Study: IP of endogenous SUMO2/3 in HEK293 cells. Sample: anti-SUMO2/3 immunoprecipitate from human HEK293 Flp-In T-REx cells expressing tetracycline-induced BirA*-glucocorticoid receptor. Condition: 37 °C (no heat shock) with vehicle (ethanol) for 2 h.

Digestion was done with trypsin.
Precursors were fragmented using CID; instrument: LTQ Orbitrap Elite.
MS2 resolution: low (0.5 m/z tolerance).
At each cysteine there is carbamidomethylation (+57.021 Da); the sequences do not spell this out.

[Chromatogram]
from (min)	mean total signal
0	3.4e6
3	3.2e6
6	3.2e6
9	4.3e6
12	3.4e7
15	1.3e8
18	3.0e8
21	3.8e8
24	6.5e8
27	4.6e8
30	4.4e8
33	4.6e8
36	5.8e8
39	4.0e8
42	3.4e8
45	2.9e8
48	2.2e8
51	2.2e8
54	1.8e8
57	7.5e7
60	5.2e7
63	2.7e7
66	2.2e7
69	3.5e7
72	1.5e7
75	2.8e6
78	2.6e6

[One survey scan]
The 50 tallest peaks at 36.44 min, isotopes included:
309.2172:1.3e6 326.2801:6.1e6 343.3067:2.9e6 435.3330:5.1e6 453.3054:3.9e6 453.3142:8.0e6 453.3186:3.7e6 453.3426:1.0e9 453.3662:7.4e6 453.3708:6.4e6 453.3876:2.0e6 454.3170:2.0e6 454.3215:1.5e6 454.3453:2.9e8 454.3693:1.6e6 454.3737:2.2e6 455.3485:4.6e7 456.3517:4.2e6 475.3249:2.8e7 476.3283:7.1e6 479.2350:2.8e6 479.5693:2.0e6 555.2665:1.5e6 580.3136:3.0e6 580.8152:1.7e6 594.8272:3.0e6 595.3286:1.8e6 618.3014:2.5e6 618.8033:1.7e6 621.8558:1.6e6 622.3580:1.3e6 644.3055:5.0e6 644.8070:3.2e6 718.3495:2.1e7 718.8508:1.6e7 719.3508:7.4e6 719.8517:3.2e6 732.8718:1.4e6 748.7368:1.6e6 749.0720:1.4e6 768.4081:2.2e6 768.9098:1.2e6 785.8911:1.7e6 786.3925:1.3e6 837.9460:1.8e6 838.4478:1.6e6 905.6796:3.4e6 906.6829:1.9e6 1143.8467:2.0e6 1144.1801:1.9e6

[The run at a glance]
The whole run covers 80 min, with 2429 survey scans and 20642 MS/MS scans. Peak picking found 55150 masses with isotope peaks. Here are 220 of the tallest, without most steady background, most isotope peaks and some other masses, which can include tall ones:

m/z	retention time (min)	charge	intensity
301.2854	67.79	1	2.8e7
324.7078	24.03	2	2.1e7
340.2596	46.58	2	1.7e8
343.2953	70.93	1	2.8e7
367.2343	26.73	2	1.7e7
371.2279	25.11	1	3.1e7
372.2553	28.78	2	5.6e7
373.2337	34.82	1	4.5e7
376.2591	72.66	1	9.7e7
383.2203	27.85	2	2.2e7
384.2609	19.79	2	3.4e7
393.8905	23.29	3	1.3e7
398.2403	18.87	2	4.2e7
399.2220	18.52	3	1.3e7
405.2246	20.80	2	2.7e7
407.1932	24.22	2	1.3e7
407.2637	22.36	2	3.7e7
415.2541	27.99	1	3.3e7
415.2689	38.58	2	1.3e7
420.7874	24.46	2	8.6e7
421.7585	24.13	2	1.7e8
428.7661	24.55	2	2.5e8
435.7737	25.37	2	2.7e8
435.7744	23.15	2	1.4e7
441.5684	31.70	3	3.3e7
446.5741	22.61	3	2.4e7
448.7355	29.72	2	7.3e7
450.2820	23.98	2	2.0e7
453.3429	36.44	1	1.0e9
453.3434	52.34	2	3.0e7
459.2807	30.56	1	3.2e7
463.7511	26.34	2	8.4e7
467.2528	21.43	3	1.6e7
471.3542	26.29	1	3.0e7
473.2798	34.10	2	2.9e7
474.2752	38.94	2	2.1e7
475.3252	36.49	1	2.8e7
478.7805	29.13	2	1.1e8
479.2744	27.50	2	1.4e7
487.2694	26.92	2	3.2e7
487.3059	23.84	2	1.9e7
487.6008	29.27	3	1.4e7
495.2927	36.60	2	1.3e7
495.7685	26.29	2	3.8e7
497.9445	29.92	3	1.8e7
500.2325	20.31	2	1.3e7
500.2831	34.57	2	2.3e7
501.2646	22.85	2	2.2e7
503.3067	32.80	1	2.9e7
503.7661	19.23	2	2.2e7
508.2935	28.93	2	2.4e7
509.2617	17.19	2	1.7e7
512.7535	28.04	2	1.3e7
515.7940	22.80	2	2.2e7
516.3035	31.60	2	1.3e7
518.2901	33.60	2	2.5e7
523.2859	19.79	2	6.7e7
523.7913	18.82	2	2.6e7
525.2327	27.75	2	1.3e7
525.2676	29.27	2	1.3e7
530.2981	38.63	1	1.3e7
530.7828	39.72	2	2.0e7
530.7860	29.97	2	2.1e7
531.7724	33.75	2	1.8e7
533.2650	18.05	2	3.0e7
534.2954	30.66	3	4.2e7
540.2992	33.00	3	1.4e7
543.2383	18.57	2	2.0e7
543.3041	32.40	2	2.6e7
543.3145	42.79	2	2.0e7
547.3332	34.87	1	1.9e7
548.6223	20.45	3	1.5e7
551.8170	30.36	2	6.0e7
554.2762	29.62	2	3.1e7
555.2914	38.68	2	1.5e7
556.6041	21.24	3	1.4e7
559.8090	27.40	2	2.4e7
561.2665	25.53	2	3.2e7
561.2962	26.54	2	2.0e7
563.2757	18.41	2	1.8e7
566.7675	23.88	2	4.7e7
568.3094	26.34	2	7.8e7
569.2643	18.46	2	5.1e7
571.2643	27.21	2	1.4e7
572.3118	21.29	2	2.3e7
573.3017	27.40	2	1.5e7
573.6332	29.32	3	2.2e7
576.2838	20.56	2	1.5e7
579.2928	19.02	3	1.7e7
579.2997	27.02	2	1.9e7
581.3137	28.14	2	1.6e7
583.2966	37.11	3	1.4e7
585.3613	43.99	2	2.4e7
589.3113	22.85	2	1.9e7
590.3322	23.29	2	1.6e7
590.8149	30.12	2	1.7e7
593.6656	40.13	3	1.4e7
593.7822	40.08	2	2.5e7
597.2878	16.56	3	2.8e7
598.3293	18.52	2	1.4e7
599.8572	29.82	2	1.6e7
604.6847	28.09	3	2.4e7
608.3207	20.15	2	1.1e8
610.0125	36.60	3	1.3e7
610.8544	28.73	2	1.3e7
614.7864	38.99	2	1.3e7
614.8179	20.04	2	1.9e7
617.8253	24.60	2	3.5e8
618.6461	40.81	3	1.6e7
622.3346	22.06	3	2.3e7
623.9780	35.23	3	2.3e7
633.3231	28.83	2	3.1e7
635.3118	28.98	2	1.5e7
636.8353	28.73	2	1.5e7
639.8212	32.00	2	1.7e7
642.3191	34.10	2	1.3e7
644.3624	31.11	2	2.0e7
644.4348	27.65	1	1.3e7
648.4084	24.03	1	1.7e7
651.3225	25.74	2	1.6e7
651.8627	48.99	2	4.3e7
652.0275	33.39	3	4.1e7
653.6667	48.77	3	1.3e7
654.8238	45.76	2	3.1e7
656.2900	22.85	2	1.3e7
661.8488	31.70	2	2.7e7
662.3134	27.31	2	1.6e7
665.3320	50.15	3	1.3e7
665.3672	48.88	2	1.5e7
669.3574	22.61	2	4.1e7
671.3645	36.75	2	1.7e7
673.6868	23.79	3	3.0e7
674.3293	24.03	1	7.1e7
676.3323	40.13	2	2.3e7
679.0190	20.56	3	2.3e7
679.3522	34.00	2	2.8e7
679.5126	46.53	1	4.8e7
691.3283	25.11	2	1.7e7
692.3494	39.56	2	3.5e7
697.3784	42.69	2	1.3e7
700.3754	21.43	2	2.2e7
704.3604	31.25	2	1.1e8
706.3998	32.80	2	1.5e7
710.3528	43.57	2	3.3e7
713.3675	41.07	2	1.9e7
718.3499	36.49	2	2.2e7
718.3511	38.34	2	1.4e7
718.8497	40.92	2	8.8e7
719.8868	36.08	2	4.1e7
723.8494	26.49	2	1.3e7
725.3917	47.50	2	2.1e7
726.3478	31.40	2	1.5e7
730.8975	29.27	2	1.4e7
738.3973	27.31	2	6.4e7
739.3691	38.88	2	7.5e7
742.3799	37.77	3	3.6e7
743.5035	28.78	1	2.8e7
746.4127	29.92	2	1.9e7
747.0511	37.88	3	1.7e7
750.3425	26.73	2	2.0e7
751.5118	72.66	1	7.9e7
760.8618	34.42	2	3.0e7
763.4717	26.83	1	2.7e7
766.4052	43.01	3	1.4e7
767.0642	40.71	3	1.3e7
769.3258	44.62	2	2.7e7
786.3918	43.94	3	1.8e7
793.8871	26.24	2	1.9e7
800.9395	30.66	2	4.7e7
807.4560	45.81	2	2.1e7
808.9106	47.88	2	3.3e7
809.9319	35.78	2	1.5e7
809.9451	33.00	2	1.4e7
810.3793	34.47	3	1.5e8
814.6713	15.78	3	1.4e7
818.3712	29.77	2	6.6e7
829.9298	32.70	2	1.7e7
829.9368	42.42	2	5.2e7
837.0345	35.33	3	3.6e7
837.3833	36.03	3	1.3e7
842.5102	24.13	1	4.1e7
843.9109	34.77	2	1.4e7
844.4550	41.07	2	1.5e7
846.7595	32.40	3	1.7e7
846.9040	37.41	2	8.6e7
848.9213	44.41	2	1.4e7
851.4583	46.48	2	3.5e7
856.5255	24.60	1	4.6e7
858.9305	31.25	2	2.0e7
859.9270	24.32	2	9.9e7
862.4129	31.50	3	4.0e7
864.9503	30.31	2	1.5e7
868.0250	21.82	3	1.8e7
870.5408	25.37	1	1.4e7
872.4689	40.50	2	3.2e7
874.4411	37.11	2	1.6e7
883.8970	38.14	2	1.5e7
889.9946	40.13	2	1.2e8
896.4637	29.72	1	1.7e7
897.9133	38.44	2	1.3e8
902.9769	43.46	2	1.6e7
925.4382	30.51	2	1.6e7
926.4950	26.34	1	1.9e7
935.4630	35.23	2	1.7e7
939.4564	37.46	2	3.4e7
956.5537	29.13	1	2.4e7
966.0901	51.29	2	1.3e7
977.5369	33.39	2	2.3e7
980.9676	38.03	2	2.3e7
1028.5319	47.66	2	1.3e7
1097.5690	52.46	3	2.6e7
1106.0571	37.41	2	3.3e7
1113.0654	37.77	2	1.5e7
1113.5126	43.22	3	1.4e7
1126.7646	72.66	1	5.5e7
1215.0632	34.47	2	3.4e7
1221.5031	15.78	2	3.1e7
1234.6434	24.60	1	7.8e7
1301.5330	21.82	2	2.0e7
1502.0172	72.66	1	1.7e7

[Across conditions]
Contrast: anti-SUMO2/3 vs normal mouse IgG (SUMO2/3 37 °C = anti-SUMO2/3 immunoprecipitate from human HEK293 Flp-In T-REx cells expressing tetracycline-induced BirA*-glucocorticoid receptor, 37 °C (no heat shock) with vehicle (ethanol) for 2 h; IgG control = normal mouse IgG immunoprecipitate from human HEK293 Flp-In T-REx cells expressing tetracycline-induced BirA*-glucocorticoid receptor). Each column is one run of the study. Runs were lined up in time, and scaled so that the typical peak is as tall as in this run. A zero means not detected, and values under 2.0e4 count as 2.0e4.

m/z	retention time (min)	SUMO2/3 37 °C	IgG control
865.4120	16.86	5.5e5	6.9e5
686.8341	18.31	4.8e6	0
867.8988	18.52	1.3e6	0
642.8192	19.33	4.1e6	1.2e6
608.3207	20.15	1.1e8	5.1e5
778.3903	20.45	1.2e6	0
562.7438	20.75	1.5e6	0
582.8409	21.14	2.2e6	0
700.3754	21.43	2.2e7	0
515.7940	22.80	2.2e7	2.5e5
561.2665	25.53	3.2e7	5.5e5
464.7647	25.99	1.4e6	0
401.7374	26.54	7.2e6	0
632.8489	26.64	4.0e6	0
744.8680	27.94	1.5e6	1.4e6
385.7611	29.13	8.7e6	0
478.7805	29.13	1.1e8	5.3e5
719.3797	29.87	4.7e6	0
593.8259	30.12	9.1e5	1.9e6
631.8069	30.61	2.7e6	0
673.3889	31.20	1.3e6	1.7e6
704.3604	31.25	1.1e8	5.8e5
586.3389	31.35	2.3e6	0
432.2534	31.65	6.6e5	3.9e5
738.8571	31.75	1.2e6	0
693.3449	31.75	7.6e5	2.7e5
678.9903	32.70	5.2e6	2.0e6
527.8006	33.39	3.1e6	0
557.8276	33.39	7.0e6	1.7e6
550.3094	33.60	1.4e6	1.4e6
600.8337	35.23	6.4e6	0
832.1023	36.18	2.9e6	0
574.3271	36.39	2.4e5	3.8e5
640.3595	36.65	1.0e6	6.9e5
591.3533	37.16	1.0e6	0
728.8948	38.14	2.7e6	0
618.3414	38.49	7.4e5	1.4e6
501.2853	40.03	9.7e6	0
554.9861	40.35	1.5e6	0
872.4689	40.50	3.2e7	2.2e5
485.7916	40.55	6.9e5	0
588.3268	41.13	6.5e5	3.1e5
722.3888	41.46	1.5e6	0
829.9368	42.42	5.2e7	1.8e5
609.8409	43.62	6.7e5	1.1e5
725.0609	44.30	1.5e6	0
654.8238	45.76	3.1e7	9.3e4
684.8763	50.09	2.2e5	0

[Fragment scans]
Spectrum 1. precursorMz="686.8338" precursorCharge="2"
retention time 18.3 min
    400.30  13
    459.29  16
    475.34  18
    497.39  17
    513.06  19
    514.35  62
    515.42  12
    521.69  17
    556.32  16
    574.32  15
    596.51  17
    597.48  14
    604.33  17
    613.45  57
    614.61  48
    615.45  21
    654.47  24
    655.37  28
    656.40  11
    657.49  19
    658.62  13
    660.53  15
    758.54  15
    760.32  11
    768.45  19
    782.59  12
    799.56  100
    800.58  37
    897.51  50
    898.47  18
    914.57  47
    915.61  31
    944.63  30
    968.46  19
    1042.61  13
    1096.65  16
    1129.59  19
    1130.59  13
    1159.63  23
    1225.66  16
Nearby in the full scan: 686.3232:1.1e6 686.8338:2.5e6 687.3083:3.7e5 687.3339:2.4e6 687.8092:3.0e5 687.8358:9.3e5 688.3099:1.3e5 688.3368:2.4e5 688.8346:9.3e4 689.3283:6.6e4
Interpreted peaks: 400.30: y3; 514.35: y4; 613.45: y5; 799.56: y6; 914.57: y7; 1042.61: y8; 459.29: b5; 574.32: b6; 760.32: b7; 1129.59: b10; 497.39: y4-NH3; 596.51: y5-NH3; 897.51: y7-NH3; 556.32: b6-H2O; 515.42: y4 iso1; 800.58: y6 iso1; 898.47: y7-NH3 iso1; 915.61: y7 iso1; 1130.59: b10 iso1
Match: GSGEQDWVNRPK
Match confidence: firm

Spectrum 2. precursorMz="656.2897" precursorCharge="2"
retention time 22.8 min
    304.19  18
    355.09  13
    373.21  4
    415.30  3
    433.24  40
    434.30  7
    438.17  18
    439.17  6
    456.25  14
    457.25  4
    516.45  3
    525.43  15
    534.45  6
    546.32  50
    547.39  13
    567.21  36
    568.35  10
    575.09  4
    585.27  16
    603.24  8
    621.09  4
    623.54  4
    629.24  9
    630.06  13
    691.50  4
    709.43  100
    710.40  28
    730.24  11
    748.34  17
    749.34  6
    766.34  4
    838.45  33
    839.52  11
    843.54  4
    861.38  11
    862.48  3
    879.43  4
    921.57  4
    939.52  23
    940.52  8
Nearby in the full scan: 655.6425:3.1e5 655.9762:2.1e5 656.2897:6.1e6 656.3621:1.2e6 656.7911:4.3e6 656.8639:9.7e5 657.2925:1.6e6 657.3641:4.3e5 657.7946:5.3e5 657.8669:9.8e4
Interpreted peaks: 304.19: y2; 433.24: y3; 546.32: y4; 709.43: y5; 838.45: y6; 939.52: y7; 534.45: y8++; 373.21: b3; 603.24: b5; 766.34: b6; 879.43: b7; 415.30: y3-H2O; 691.50: y5-H2O; 921.57: y7-H2O; 525.43: y8-H2O++; 456.25: b4-H2O; 585.27: b5-H2O; 748.34: b6-H2O; 861.38: b7-H2O; 355.09: b3-H2O or y5++; 434.30: y3 iso1; 547.39: y4 iso1; 710.40: y5 iso1; 839.52: y6 iso1; 940.52: y7 iso1
Match: EDQTEYLEER
Match confidence: firm

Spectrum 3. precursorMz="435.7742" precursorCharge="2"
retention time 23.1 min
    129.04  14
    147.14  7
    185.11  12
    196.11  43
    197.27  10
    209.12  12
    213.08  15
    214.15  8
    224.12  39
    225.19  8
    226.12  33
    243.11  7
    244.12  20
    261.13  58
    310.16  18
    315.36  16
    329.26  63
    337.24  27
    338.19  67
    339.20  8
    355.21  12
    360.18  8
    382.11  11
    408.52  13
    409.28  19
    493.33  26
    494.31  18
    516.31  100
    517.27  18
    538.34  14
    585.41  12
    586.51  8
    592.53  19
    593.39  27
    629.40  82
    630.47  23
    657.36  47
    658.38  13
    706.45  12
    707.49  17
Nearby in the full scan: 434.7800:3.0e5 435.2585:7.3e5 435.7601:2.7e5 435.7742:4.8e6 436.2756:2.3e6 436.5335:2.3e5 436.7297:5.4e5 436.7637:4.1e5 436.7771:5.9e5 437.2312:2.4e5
Interpreted peaks: 147.14: y1; 261.13: y2; 360.18: y3; 209.12: y4++; 516.31: y5; 629.40: y6; 315.36: y6++; 355.21: b3; 129.04: y1-H2O; 243.11: y2-H2O; 244.12: y2-NH3; 224.12: b2-H2O; 337.24: b3-H2O; 338.19: b3-NH3; 493.33: b5-H2O; 593.39: b6-NH3; 706.45: b7-H2O; 707.49: b7-NH3; 517.27: y5 iso1; 630.47: y6 iso1
Match: QLIVGVNK
Match confidence: firm

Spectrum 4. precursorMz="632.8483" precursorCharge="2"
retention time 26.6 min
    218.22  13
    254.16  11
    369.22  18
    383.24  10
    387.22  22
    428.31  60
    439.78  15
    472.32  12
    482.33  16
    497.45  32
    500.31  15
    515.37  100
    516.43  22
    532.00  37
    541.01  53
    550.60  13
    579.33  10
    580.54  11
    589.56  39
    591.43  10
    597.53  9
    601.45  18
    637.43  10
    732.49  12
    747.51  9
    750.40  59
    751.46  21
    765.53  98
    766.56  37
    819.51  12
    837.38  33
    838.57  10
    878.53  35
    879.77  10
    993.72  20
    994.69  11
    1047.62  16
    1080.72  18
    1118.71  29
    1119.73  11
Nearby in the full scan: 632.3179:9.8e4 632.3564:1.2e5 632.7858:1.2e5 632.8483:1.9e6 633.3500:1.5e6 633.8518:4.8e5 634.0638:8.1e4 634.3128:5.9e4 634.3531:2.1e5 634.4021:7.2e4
Interpreted peaks: 218.22: y2; 428.31: y4; 515.37: y5; 765.53: y7; 383.24: y7++; 878.53: y8; 439.78: y8++; 993.72: y9; 497.45: y9++; 1080.72: y10; 541.01: y10++; 589.56: y11++; 387.22: b4; 500.31: b5; 637.43: b6; 750.40: b7; 837.38: b8; 1047.62: b10; 1118.71: b11; 747.51: y7-H2O; 532.00: y10-H2O++; 580.54: y11-H2O++; 254.16: b3-H2O; 369.22: b4-H2O; 482.33: b5-H2O; 732.49: b7-H2O; 819.51: b8-H2O; 472.32: a5; 516.43: y5 iso1; 751.46: b7 iso1; 766.56: y7 iso1; 838.57: b8 iso1; 994.69: y9 iso1; 1119.73: b11 iso1
Match: SPSDLHISPLAK
Match confidence: firm

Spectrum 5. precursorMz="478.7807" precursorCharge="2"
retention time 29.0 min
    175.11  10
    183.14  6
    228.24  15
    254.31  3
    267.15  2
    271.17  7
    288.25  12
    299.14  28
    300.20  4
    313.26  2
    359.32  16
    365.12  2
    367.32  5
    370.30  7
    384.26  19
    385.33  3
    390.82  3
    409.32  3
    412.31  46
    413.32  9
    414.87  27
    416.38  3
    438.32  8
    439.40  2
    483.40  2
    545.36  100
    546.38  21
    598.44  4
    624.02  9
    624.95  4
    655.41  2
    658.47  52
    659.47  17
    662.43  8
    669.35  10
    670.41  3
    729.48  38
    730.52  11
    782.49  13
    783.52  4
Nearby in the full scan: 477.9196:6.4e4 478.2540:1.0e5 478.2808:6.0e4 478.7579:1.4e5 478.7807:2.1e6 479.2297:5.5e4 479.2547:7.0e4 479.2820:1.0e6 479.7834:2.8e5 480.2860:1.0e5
Interpreted peaks: 175.11: y1; 288.25: y2; 359.32: y3; 545.36: y5; 658.47: y6; 729.48: y7; 414.87: y8++; 228.24: b3; 299.14: b4; 412.31: b5; 483.40: b6; 598.44: b7; 669.35: b8; 782.49: b9; 413.32: b5 iso1; 546.38: y5 iso1; 659.47: y6 iso1; 670.41: b8 iso1; 730.52: y7 iso1; 783.52: b9 iso1
Match: GAVAIADAIR
Match confidence: firm

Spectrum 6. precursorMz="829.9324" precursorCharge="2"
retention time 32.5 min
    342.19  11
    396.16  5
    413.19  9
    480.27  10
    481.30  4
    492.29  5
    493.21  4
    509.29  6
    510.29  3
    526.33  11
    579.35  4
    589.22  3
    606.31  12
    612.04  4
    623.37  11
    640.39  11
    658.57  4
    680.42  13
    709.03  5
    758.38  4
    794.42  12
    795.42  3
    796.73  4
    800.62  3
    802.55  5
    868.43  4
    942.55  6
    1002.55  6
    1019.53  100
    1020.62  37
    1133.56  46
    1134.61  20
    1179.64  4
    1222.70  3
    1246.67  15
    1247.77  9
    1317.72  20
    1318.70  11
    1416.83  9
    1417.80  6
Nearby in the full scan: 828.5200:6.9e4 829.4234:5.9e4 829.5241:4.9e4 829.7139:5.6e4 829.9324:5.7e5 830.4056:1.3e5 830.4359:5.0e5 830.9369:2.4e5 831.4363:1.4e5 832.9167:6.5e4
Interpreted peaks: 480.27: y4; 579.35: y5; 680.42: y6; 794.42: y7; 1019.53: y9; 1133.56: y10; 1246.67: y11; 1317.72: y12; 1416.83: y13; 709.03: y13++; 342.19: b3; 413.19: b4; 526.33: b5; 640.39: b6; 1179.64: b11; 1002.55: y9-NH3; 396.16: b4-NH3; 509.29: b5-NH3; 623.37: b6-NH3; 481.30: y4 iso1; 795.42: y7 iso1; 1020.62: y9 iso1; 1134.61: y10 iso1; 1247.77: y11 iso1; 1318.70: y12 iso1; 1417.80: y13 iso1
Match: NQVALNPQNTVFDAK
Match confidence: firm

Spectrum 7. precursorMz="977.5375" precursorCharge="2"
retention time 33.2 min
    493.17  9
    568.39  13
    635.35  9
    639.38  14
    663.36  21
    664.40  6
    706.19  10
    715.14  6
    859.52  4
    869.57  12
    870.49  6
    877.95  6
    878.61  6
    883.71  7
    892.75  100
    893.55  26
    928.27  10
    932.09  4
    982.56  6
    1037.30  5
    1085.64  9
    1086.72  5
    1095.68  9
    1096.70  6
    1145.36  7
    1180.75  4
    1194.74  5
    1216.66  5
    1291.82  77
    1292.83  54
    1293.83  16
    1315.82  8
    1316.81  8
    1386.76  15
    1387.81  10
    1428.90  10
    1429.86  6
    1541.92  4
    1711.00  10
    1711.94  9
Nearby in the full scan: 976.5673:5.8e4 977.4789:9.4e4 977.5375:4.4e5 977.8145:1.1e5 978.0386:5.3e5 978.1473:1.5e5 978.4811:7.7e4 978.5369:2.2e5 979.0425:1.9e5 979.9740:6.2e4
Interpreted peaks: 568.39: y5; 639.38: y6; 869.57: y8; 982.56: y9; 1095.68: y10; 1194.74: y11; 1291.82: y12; 1428.90: y13; 715.14: y13++; 892.75: y16++; 928.27: y17++; 663.36: b6; 859.52: b8; 1085.64: b10; 1315.82: b12; 1386.76: b13; 1711.00: b16; 706.19: y13-H2O++; 883.71: y16-H2O++; 635.35: a6; 664.40: b6 iso1; 870.49: y8 iso1; 1086.72: b10 iso1; 1096.70: y10 iso1; 1292.83: y12 iso1; 1316.81: b12 iso1; 1387.81: b13 iso1; 1429.86: y13 iso1; 1711.94: b16 iso1
Match: VAPEEHPVLLTEAPLNPK
Match confidence: firm

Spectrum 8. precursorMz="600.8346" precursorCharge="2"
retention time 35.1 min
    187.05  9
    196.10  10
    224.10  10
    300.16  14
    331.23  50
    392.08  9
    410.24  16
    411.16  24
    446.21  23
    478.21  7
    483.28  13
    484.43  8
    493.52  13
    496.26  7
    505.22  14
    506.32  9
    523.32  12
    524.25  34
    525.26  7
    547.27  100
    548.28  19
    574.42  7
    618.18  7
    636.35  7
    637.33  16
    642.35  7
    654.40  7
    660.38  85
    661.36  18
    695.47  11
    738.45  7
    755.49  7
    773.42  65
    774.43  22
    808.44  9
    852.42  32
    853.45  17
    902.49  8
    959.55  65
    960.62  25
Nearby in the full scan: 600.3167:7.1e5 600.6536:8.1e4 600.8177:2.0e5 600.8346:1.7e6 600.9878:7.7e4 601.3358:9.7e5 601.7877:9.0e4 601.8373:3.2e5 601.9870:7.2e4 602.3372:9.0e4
Interpreted peaks: 331.23: y3; 446.21: y4; 547.27: y5; 660.38: y6; 773.42: y7; 902.49: y8; 959.55: y9; 654.40: b6; 642.35: y6-H2O; 224.10: b2-H2O; 410.24: b4-H2O; 411.16: b4-NH3; 523.32: b5-H2O; 524.25: b5-NH3; 636.35: b6-H2O; 637.33: b6-NH3; 738.45: b7-NH3; 852.42: b8-H2O; 525.26: b5-NH3 iso1; 548.28: y5 iso1; 661.36: y6 iso1; 774.43: y7 iso1; 960.62: y9 iso1
Match: QLGELLTDGVR
Match confidence: firm

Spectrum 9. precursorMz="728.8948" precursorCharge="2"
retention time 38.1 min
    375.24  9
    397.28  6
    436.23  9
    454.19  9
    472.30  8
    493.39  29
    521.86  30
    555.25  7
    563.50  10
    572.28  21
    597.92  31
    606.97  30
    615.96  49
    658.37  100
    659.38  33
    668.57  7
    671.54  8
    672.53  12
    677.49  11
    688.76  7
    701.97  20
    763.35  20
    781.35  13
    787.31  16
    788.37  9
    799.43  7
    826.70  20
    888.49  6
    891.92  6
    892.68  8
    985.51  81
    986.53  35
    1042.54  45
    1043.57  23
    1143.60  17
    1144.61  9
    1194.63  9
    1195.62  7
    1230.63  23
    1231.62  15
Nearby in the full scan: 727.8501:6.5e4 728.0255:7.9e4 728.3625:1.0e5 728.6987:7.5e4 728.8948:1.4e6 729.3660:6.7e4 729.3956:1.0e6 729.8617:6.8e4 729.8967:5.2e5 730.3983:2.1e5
Interpreted peaks: 375.24: y3; 658.37: y5; 787.31: y6; 888.49: y7; 985.51: y8; 493.39: y8++; 1042.54: y9; 521.86: y9++; 1143.60: y10; 572.28: y10++; 1230.63: y11; 615.96: y11++; 672.53: y12++; 472.30: b5; 799.43: b8; 563.50: y10-H2O++; 606.97: y11-H2O++; 397.28: b4-H2O; 454.19: b5-H2O; 781.35: b8-H2O; 659.38: y5 iso1; 788.37: y6 iso1; 986.53: y8 iso1; 1043.57: y9 iso1; 1144.61: y10 iso1; 1231.62: y11 iso1
Match: LLSTGPTEPWSIR
Match confidence: firm

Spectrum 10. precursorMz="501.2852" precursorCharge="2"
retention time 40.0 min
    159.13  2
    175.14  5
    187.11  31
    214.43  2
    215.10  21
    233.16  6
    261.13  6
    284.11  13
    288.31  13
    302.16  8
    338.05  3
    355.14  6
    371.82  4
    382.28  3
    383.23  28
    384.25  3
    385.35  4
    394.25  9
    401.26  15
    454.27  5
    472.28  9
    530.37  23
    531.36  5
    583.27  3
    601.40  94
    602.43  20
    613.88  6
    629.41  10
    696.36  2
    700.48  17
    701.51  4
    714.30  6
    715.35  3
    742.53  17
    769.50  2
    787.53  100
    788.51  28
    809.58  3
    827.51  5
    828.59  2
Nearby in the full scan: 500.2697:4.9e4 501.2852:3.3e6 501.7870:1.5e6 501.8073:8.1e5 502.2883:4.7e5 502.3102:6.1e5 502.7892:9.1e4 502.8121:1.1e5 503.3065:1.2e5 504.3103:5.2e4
Interpreted peaks: 175.14: y1; 288.31: y2; 530.37: y4; 601.40: y5; 700.48: y6; 787.53: y7; 394.25: y7++; 215.10: b2; 302.16: b3; 472.28: b5; 714.30: b7; 827.51: b8; 769.50: y7-H2O; 284.11: b3-H2O; 454.27: b5-H2O; 583.27: b6-H2O; 696.36: b7-H2O; 809.58: b8-H2O; 187.11: a2; 383.23: b4-H2O or y3-H2O; 401.26: b4 or y3; 531.36: y4 iso1; 602.43: y5 iso1; 701.51: y6 iso1; 715.35: b7 iso1; 788.51: y7 iso1; 828.59: b8 iso1
Match: DVSVAELLR
Match confidence: firm

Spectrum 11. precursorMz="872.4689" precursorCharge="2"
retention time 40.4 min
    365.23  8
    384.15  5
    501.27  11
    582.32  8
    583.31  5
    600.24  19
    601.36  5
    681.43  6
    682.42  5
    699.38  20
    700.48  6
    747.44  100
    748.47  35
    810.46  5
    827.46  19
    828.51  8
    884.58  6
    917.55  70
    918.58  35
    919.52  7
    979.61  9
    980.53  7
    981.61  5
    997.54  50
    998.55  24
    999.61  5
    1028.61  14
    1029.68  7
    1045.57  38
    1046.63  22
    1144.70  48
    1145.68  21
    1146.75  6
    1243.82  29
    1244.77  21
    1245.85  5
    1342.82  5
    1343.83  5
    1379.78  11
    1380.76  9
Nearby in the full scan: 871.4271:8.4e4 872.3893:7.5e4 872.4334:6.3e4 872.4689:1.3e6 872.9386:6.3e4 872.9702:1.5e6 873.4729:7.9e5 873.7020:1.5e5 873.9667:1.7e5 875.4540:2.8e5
Interpreted peaks: 365.23: y3; 747.44: y7; 917.55: y9; 1045.57: y10; 1144.70: y11; 1243.82: y12; 1342.82: y13; 501.27: b5; 600.24: b6; 699.38: b7; 827.46: b8; 884.58: b9; 997.54: b10; 1379.78: b14; 1028.61: y10-NH3; 384.15: b4-H2O; 582.32: b6-H2O; 681.43: b7-H2O; 810.46: b8-NH3; 979.61: b10-H2O; 601.36: b6 iso1; 700.48: b7 iso1; 748.47: y7 iso1; 828.51: b8 iso1; 918.58: y9 iso1; 998.55: b10 iso1; 1029.68: y10-NH3 iso1; 1046.63: y10 iso1; 1145.68: y11 iso1; 1244.77: y12 iso1; 1343.83: y13 iso1; 1380.76: b14 iso1
Match: DQSAVVVQGLPEGVAFK
Match confidence: firm

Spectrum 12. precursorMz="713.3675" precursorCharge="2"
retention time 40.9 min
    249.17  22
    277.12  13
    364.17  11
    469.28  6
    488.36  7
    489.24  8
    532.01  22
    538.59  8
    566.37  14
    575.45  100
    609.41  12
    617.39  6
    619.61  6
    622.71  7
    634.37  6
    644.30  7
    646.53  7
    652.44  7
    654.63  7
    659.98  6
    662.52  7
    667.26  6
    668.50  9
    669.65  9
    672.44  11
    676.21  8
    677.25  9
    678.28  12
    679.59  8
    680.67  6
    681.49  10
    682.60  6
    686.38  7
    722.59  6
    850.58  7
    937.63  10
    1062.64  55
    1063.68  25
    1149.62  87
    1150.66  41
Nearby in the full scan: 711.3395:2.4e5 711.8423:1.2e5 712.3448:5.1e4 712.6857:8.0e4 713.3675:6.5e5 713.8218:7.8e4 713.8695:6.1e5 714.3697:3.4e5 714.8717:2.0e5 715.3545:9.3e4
Interpreted peaks: 538.59: y4; 609.41: y5; 722.59: y6; 850.58: y7; 1062.64: y9; 532.01: y9++; 1149.62: y10; 575.45: y10++; 277.12: b2; 364.17: b3; 566.37: y10-H2O++; 686.38: b6-H2O; 249.17: a2; 1063.68: y9 iso1; 1150.66: y10 iso1
Match: YISPDQLADLYK
Match confidence: firm

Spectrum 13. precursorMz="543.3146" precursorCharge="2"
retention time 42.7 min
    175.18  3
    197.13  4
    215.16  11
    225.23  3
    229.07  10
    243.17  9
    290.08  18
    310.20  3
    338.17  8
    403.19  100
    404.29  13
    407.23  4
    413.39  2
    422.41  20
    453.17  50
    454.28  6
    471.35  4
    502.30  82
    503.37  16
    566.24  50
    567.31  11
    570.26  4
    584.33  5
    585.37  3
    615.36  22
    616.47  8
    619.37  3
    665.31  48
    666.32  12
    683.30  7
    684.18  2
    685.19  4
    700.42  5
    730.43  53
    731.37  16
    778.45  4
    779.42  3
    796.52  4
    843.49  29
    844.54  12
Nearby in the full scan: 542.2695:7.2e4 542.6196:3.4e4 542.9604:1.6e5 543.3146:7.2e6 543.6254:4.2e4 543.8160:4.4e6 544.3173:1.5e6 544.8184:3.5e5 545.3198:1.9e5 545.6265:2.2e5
Interpreted peaks: 175.18: y1; 290.08: y2; 403.19: y3; 502.30: y4; 615.36: y5; 730.43: y6; 843.49: y7; 422.41: y7++; 243.17: b2; 471.35: b4; 584.33: b5; 683.30: b6; 796.52: b7; 225.23: b2-H2O; 338.17: b3-H2O; 453.17: b4-H2O; 566.24: b5-H2O; 665.31: b6-H2O; 778.45: b7-H2O; 215.16: a2; 404.29: y3 iso1; 454.28: b4-H2O iso1; 503.37: y4 iso1; 567.31: b5-H2O iso1; 616.47: y5 iso1; 666.32: b6-H2O iso1; 684.18: b6 iso1; 731.37: y6 iso1; 844.54: y7 iso1
Match: EIIDLVLDR
Match confidence: firm

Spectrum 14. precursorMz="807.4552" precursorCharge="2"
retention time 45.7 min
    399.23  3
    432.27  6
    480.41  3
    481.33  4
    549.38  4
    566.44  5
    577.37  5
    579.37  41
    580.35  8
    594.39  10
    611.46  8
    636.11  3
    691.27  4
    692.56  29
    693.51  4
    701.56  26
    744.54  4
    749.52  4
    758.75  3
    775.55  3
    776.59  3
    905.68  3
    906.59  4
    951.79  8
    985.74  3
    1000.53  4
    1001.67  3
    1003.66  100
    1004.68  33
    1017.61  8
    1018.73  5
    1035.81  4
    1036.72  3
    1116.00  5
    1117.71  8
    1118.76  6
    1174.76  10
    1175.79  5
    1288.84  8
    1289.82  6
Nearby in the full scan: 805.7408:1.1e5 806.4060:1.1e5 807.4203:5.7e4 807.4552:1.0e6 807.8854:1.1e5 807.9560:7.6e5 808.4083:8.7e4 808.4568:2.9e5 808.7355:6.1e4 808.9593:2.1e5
Interpreted peaks: 432.27: y3; 579.37: y4; 692.56: y5; 906.59: y7; 1003.66: y8; 1117.71: y9; 1174.76: y10; 1288.84: y11; 701.56: y12++; 611.46: b6; 1035.81: b10; 775.55: y6-H2O; 985.74: y8-H2O; 480.41: b5-NH3; 594.39: b6-NH3; 905.68: b9-NH3; 1017.61: b10-H2O; 580.35: y4 iso1; 693.51: y5 iso1; 1004.68: y8 iso1; 1036.72: b10 iso1; 1118.76: y9 iso1; 1175.79: y10 iso1; 1289.82: y11 iso1
Match: LVINGNPITIFQER
Match confidence: firm

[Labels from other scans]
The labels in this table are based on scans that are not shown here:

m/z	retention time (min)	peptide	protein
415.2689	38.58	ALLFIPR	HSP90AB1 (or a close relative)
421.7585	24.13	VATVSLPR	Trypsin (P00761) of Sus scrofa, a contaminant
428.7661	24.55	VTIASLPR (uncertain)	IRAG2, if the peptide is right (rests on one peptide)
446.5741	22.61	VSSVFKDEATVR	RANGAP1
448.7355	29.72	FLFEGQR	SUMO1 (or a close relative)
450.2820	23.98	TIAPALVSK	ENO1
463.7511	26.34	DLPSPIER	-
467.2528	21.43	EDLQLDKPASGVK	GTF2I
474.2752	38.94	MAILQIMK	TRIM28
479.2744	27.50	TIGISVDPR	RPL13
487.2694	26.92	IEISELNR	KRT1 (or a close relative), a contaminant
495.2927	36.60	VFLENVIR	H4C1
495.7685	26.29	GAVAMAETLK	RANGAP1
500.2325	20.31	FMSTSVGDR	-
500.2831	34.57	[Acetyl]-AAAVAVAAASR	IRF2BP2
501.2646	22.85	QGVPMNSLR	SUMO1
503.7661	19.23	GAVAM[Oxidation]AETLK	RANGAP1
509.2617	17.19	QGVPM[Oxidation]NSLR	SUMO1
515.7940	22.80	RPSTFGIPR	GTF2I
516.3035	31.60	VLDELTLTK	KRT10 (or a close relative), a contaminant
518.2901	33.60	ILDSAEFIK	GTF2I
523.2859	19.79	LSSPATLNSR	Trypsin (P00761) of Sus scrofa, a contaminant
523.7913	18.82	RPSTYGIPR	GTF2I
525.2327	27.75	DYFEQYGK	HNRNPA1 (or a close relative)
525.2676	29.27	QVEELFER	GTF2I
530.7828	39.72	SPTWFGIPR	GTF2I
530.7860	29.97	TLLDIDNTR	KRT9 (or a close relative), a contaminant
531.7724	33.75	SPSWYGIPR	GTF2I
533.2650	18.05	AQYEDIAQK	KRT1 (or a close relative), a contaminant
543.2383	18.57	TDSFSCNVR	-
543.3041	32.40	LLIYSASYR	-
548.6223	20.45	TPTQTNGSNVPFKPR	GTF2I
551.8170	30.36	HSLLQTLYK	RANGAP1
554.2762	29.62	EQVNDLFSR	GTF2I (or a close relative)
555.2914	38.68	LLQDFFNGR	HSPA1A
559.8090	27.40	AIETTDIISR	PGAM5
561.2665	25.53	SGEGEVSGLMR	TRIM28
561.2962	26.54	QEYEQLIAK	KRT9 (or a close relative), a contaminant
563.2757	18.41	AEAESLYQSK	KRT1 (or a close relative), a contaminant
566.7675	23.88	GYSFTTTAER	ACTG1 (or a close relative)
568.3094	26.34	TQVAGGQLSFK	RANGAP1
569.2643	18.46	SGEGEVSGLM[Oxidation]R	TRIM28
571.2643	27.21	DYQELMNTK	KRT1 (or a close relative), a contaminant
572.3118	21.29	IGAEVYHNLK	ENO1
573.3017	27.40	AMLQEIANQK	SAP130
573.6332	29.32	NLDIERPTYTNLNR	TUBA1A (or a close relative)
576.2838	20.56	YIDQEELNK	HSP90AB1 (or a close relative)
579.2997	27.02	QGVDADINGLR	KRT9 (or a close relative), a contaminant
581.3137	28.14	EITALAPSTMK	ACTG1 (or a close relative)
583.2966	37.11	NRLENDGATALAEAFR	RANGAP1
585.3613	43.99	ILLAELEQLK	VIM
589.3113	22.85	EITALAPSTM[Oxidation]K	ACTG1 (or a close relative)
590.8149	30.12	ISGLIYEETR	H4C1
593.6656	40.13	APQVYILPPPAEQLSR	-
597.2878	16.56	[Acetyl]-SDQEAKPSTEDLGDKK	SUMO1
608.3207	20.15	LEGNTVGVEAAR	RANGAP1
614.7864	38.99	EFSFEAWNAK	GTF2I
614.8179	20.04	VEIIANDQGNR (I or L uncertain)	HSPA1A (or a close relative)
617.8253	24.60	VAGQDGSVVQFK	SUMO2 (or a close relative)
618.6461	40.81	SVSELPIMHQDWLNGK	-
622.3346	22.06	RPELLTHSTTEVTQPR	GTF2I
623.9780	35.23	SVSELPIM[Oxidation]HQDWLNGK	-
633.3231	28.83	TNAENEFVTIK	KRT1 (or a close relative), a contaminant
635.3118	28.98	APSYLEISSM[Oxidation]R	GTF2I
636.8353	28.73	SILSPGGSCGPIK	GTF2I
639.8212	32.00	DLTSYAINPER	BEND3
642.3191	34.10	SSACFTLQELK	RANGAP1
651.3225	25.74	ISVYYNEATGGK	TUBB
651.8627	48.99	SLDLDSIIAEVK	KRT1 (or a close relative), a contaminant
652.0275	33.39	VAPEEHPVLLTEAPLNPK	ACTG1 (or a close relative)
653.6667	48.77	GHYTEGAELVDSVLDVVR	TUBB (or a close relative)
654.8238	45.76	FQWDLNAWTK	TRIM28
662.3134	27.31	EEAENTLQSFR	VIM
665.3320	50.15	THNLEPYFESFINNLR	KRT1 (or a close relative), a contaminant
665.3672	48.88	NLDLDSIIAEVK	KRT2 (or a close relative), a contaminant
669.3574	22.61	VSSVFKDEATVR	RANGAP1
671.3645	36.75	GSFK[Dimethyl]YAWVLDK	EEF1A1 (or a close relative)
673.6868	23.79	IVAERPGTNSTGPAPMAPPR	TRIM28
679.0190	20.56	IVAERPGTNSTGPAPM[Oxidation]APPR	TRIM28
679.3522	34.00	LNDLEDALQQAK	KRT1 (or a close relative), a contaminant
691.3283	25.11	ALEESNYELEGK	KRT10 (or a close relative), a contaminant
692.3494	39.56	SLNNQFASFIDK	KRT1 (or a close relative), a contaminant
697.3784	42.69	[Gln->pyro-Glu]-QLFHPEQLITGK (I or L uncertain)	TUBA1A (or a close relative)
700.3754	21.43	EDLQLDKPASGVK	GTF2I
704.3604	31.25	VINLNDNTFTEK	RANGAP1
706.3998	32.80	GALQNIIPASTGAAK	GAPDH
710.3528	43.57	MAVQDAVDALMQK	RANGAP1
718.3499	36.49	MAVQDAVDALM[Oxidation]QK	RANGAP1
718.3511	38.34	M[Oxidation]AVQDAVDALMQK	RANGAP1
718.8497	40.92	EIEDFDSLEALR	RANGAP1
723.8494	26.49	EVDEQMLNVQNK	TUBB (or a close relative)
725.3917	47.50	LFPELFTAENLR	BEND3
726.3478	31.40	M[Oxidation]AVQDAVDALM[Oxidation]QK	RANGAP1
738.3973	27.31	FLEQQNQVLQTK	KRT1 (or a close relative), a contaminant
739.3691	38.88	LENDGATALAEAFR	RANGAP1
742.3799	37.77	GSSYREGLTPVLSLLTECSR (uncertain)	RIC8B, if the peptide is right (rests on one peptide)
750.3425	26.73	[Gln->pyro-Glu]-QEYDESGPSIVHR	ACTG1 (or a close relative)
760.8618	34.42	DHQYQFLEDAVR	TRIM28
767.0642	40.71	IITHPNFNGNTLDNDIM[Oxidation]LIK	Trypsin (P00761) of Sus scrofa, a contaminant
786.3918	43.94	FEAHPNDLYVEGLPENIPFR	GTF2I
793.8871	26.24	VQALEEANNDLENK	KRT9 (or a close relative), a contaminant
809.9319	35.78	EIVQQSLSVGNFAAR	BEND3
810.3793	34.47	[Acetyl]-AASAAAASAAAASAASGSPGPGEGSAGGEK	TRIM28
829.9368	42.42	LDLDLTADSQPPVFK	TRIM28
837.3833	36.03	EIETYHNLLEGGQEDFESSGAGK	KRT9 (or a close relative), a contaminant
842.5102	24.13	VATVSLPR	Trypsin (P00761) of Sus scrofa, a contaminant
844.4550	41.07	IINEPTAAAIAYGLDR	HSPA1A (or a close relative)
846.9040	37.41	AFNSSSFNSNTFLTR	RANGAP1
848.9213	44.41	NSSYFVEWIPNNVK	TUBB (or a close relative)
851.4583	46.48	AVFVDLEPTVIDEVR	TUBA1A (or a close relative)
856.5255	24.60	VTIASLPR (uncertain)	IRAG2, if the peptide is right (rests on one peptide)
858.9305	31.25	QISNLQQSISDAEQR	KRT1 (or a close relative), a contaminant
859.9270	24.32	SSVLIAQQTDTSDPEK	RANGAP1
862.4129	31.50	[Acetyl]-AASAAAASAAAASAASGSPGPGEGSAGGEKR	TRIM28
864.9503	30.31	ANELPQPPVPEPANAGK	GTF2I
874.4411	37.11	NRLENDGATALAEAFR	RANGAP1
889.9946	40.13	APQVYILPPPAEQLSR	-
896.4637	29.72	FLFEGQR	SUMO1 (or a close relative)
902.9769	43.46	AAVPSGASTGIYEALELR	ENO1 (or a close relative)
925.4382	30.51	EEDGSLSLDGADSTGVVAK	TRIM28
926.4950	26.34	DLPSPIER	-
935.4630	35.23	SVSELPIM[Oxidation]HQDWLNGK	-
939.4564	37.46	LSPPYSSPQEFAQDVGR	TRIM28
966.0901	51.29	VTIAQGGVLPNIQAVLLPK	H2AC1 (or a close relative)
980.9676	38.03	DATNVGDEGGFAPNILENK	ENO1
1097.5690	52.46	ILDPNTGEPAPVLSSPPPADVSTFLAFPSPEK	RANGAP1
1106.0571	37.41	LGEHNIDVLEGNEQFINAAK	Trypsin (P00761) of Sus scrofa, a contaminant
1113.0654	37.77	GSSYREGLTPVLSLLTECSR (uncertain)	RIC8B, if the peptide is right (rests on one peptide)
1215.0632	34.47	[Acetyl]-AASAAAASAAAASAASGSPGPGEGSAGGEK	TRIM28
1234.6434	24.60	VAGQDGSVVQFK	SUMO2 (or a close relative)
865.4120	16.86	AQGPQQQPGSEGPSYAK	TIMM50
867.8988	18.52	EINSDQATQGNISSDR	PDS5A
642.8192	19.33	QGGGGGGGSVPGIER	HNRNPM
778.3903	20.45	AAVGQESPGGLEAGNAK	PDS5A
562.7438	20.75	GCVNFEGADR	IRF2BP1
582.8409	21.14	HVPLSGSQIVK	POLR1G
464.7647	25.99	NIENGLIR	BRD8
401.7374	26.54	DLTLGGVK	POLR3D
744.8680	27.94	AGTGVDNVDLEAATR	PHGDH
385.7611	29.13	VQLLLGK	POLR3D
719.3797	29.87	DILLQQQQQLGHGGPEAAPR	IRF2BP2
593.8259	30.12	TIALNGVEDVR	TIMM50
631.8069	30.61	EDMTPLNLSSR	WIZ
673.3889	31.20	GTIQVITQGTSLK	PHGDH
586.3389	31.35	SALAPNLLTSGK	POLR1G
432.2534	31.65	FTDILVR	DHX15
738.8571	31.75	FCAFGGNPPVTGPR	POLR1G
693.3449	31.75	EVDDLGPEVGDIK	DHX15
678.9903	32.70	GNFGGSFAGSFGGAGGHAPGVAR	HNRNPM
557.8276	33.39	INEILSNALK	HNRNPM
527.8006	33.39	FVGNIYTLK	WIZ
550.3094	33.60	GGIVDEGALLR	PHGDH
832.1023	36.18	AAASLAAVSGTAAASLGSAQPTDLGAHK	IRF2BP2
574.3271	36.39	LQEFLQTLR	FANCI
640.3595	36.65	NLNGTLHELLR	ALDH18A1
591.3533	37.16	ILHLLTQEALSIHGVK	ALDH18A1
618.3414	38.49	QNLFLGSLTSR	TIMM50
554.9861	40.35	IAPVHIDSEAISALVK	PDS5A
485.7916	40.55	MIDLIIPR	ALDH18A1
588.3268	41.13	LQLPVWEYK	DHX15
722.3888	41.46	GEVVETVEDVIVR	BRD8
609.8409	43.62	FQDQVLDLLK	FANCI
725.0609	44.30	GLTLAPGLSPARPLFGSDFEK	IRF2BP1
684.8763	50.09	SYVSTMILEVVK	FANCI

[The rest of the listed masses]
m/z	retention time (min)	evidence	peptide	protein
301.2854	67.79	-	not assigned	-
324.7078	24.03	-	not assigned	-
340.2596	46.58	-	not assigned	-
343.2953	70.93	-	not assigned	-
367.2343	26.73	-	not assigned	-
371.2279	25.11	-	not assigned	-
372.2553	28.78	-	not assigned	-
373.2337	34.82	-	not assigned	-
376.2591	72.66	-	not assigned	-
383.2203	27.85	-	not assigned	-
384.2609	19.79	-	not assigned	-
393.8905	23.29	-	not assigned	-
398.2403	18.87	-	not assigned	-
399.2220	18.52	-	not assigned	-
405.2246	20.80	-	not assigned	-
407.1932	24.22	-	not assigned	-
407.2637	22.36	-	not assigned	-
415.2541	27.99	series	probably an ethoxylated polymer, in a series 44.026 Da apart in neutral mass	-
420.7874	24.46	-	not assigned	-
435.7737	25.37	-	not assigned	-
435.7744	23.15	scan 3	QLIVGVNK	EEF1A1 (or a close relative)
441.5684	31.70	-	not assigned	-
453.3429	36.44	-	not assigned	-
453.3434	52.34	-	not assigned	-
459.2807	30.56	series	probably an ethoxylated polymer, in a series 44.026 Da apart in neutral mass	-
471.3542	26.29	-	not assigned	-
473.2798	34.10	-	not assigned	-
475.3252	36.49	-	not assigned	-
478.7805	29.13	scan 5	GAVAIADAIR	RANGAP1
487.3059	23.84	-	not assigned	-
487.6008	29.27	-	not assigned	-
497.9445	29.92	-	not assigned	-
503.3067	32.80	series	probably an ethoxylated polymer, in a series 44.026 Da apart in neutral mass	-
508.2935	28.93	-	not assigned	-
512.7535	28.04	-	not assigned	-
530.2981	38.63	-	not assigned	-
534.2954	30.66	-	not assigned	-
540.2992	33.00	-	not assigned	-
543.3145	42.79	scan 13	EIIDLVLDR	TUBA1A (or a close relative)
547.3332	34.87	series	probably an ethoxylated polymer, in a series 44.026 Da apart in neutral mass	-
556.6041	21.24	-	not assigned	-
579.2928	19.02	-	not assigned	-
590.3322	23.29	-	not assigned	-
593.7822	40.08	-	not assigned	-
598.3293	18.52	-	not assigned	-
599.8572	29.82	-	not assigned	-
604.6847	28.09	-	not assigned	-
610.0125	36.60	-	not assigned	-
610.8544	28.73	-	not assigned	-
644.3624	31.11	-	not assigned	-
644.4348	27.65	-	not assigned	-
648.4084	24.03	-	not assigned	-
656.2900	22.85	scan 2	EDQTEYLEER	HSP90AB1 (or a close relative)
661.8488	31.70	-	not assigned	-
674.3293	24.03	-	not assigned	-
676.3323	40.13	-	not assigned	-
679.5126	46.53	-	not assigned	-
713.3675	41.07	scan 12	YISPDQLADLYK	ENO1
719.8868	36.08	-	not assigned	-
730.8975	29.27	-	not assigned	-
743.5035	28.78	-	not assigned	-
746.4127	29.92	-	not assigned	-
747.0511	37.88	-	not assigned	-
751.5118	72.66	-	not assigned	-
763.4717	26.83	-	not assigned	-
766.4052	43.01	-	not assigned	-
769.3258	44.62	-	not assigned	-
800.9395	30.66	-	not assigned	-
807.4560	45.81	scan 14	LVINGNPITIFQER	GAPDH
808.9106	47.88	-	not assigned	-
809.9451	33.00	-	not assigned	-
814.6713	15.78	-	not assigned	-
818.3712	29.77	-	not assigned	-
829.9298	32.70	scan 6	NQVALNPQNTVFDAK	HSPA1A
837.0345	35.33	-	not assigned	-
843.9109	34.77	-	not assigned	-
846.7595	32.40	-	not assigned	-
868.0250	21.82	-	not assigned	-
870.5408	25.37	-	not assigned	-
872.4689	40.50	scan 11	DQSAVVVQGLPEGVAFK	GTF2I
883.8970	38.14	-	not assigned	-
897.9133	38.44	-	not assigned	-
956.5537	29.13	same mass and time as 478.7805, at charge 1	GAVAIADAIR	RANGAP1
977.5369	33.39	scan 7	VAPEEHPVLLTEAPLNPK	ACTG1 (or a close relative)
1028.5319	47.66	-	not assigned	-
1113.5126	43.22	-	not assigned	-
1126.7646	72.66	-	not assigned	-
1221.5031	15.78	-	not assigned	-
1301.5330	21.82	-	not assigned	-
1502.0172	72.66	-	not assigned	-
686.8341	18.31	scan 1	GSGEQDWVNRPK	IRF2BP2
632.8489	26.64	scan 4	SPSDLHISPLAK	WIZ
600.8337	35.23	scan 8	QLGELLTDGVR	IRF2BP1
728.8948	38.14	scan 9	LLSTGPTEPWSIR	BRD8
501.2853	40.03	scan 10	DVSVAELLR	POLR3D

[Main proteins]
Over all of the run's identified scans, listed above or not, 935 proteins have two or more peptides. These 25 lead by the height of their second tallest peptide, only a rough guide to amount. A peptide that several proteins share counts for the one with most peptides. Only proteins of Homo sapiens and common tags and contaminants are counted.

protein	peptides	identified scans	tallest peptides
Ran GTPase-activating protein 1 (RANGAP1, P46060)	68	171	1.1e8 1.1e8 1.1e8
Trypsin (P00761, Sus scrofa), a common contaminant	14	26	1.7e8 6.7e7 6.1e7
Transcription intermediary factor 1-beta (TRIM28, Q13263)	51	203	1.5e8 5.2e7 5.1e7
Keratin, type II cytoskeletal 1 (KRT1, P04264), a common contaminant	37	65	6.4e7 4.3e7 3.5e7
Small ubiquitin-related modifier 1 (SUMO1, P63165)	7	14	7.3e7 4.2e7 2.8e7
Actin, cytoplasmic 2 (ACTG1, P63261)	20	49	4.7e7 4.1e7 3.2e7
Ubiquitin-ribosomal protein eL40 fusion protein (UBA52, P62987) (or a close relative)	5	22	4.0e7 3.9e7 2.6e7
General transcription factor II-I (GTF2I, P78347)	53	110	3.2e7 3.1e7 3.0e7
Tubulin alpha-1A chain (TUBA1A, Q71U36) (or a close relative)	24	54	3.5e7 3.1e7 2.2e7
Histone H2A type 1-A (H2AC1, Q96QV6) (or a close relative)	4	5	4.7e7 2.4e7 1.3e7
Alpha-enolase (ENO1, P06733)	21	48	2.3e7 2.3e7 2.0e7
Heat shock protein HSP 90-beta (HSP90AB1, P08238)	41	64	3.1e7 2.2e7 1.7e7
Keratin, type I cytoskeletal 9 (KRT9, P35527), a common contaminant	30	72	2.1e7 2.0e7 1.9e7
Elongation factor 1-alpha 1 (EEF1A1, P68104) (or a close relative)	17	38	4.0e7 2.0e7 1.7e7
Heat shock 70 kDa protein 1A (HSPA1A, P0DMV8)	23	44	2.8e7 1.9e7 1.7e7
Histone H3.2 (H3C15, Q71DI3)	3	4	3.5e7 1.9e7 5.5e4
BEN domain-containing protein 3 (BEND3, Q5T5X7)	45	90	2.1e7 1.7e7 1.5e7
Keratin, type I cytoskeletal 10 (KRT10, P13645), a common contaminant	29	46	2.3e7 1.7e7 1.3e7
Tubulin beta chain (TUBB, P07437)	28	69	1.6e7 1.6e7 1.4e7
Vimentin (VIM, P08670)	28	51	2.4e7 1.6e7 1.5e7
Glyceraldehyde-3-phosphate dehydrogenase (GAPDH, P04406)	16	29	2.1e7 1.5e7 1.1e7
Histone H4 (H4C1, P62805)	4	6	1.7e7 1.3e7 9.1e6
Heterogeneous nuclear ribonucleoprotein A1 (HNRNPA1, P09651)	18	31	1.3e7 1.2e7 1.0e7
Heterogeneous nuclear ribonucleoproteins C1/C2 (HNRNPC, P07910)	16	24	1.2e7 1.1e7 7.8e6
Histone H2B type 1-D (H2BC5, P58876) (or a close relative)	6	14	7.0e7 1.1e7 7.7e6

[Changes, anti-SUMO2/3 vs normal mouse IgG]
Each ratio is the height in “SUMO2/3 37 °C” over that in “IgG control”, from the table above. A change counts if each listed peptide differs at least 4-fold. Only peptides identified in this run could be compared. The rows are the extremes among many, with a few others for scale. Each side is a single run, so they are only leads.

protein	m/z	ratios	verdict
DNA-directed RNA polymerase III subunit RPC4 (POLR3D, P05423)	501.2853, 385.7611, 401.7374	over 480, over 440, over 360	higher in SUMO2/3 37 °C, not detected in IgG control
Transcription intermediary factor 1-beta (TRIM28, Q13263)	829.9368, 561.2665, 654.8238	290, 58, 330	higher in SUMO2/3 37 °C
Interferon regulatory factor 2-binding protein 2 (IRF2BP2, Q7Z5L9)	686.8341, 719.3797, 832.1023	over 240, over 240, over 140	higher in SUMO2/3 37 °C, not detected in IgG control
Ran GTPase-activating protein 1 (RANGAP1, P46060)	478.7805, 704.3604, 608.3207	210, 190, 220	higher in SUMO2/3 37 °C
Protein Wiz (WIZ, O95785)	632.8489, 527.8006, 631.8069	over 200, over 160, over 140	higher in SUMO2/3 37 °C, not detected in IgG control
General transcription factor II-I (GTF2I, P78347)	872.4689, 700.3754, 515.7940	150, over 1100, 88	higher in SUMO2/3 37 °C
DNA-directed RNA polymerase I subunit RPA34 (POLR1G, O15446)	586.3389, 582.8409, 738.8571	over 120, over 110, over 60	higher in SUMO2/3 37 °C, not detected in IgG control
Interferon regulatory factor 2-binding protein 1 (IRF2BP1, Q8IU81)	600.8337, 725.0609, 562.7438	over 320, over 75, over 75	higher in SUMO2/3 37 °C, not detected in IgG control
Bromodomain-containing protein 8 (BRD8, Q9H0E9)	728.8948, 722.3888, 464.7647	over 140, over 75, over 70	higher in SUMO2/3 37 °C, not detected in IgG control
Sister chromatid cohesion protein PDS5 homolog A (PDS5A, Q29RF7)	554.9861, 867.8988, 778.3903	over 75, over 65, over 60	higher in SUMO2/3 37 °C, not detected in IgG control
Delta-1-pyrroline-5-carboxylate synthase (ALDH18A1, P54886)	591.3533, 640.3595, 485.7916	over 50, 1.4, over 34	no clear change
Fanconi anemia group I protein (FANCI, Q9NVI1)	609.8409, 574.3271, 684.8763	6.1, 0.63, over 11	no clear change
Heterogeneous nuclear ribonucleoprotein M (HNRNPM, P52272)	557.8276, 678.9903, 642.8192	4.1, 2.6, 3.4	no clear change
ATP-dependent RNA helicase DHX15 (DHX15, O43143)	693.3449, 432.2534, 588.3268	2.8, 1.7, 2.1	no clear change
D-3-phosphoglycerate dehydrogenase (PHGDH, O43175)	744.8680, 550.3094, 673.3889	1.1, 1, 0.76	no clear change
Mitochondrial import inner membrane translocase subunit TIM50 (TIMM50, Q3ZCQ8)	593.8259, 618.3414, 865.4120	0.48, 0.53, 0.8	no clear change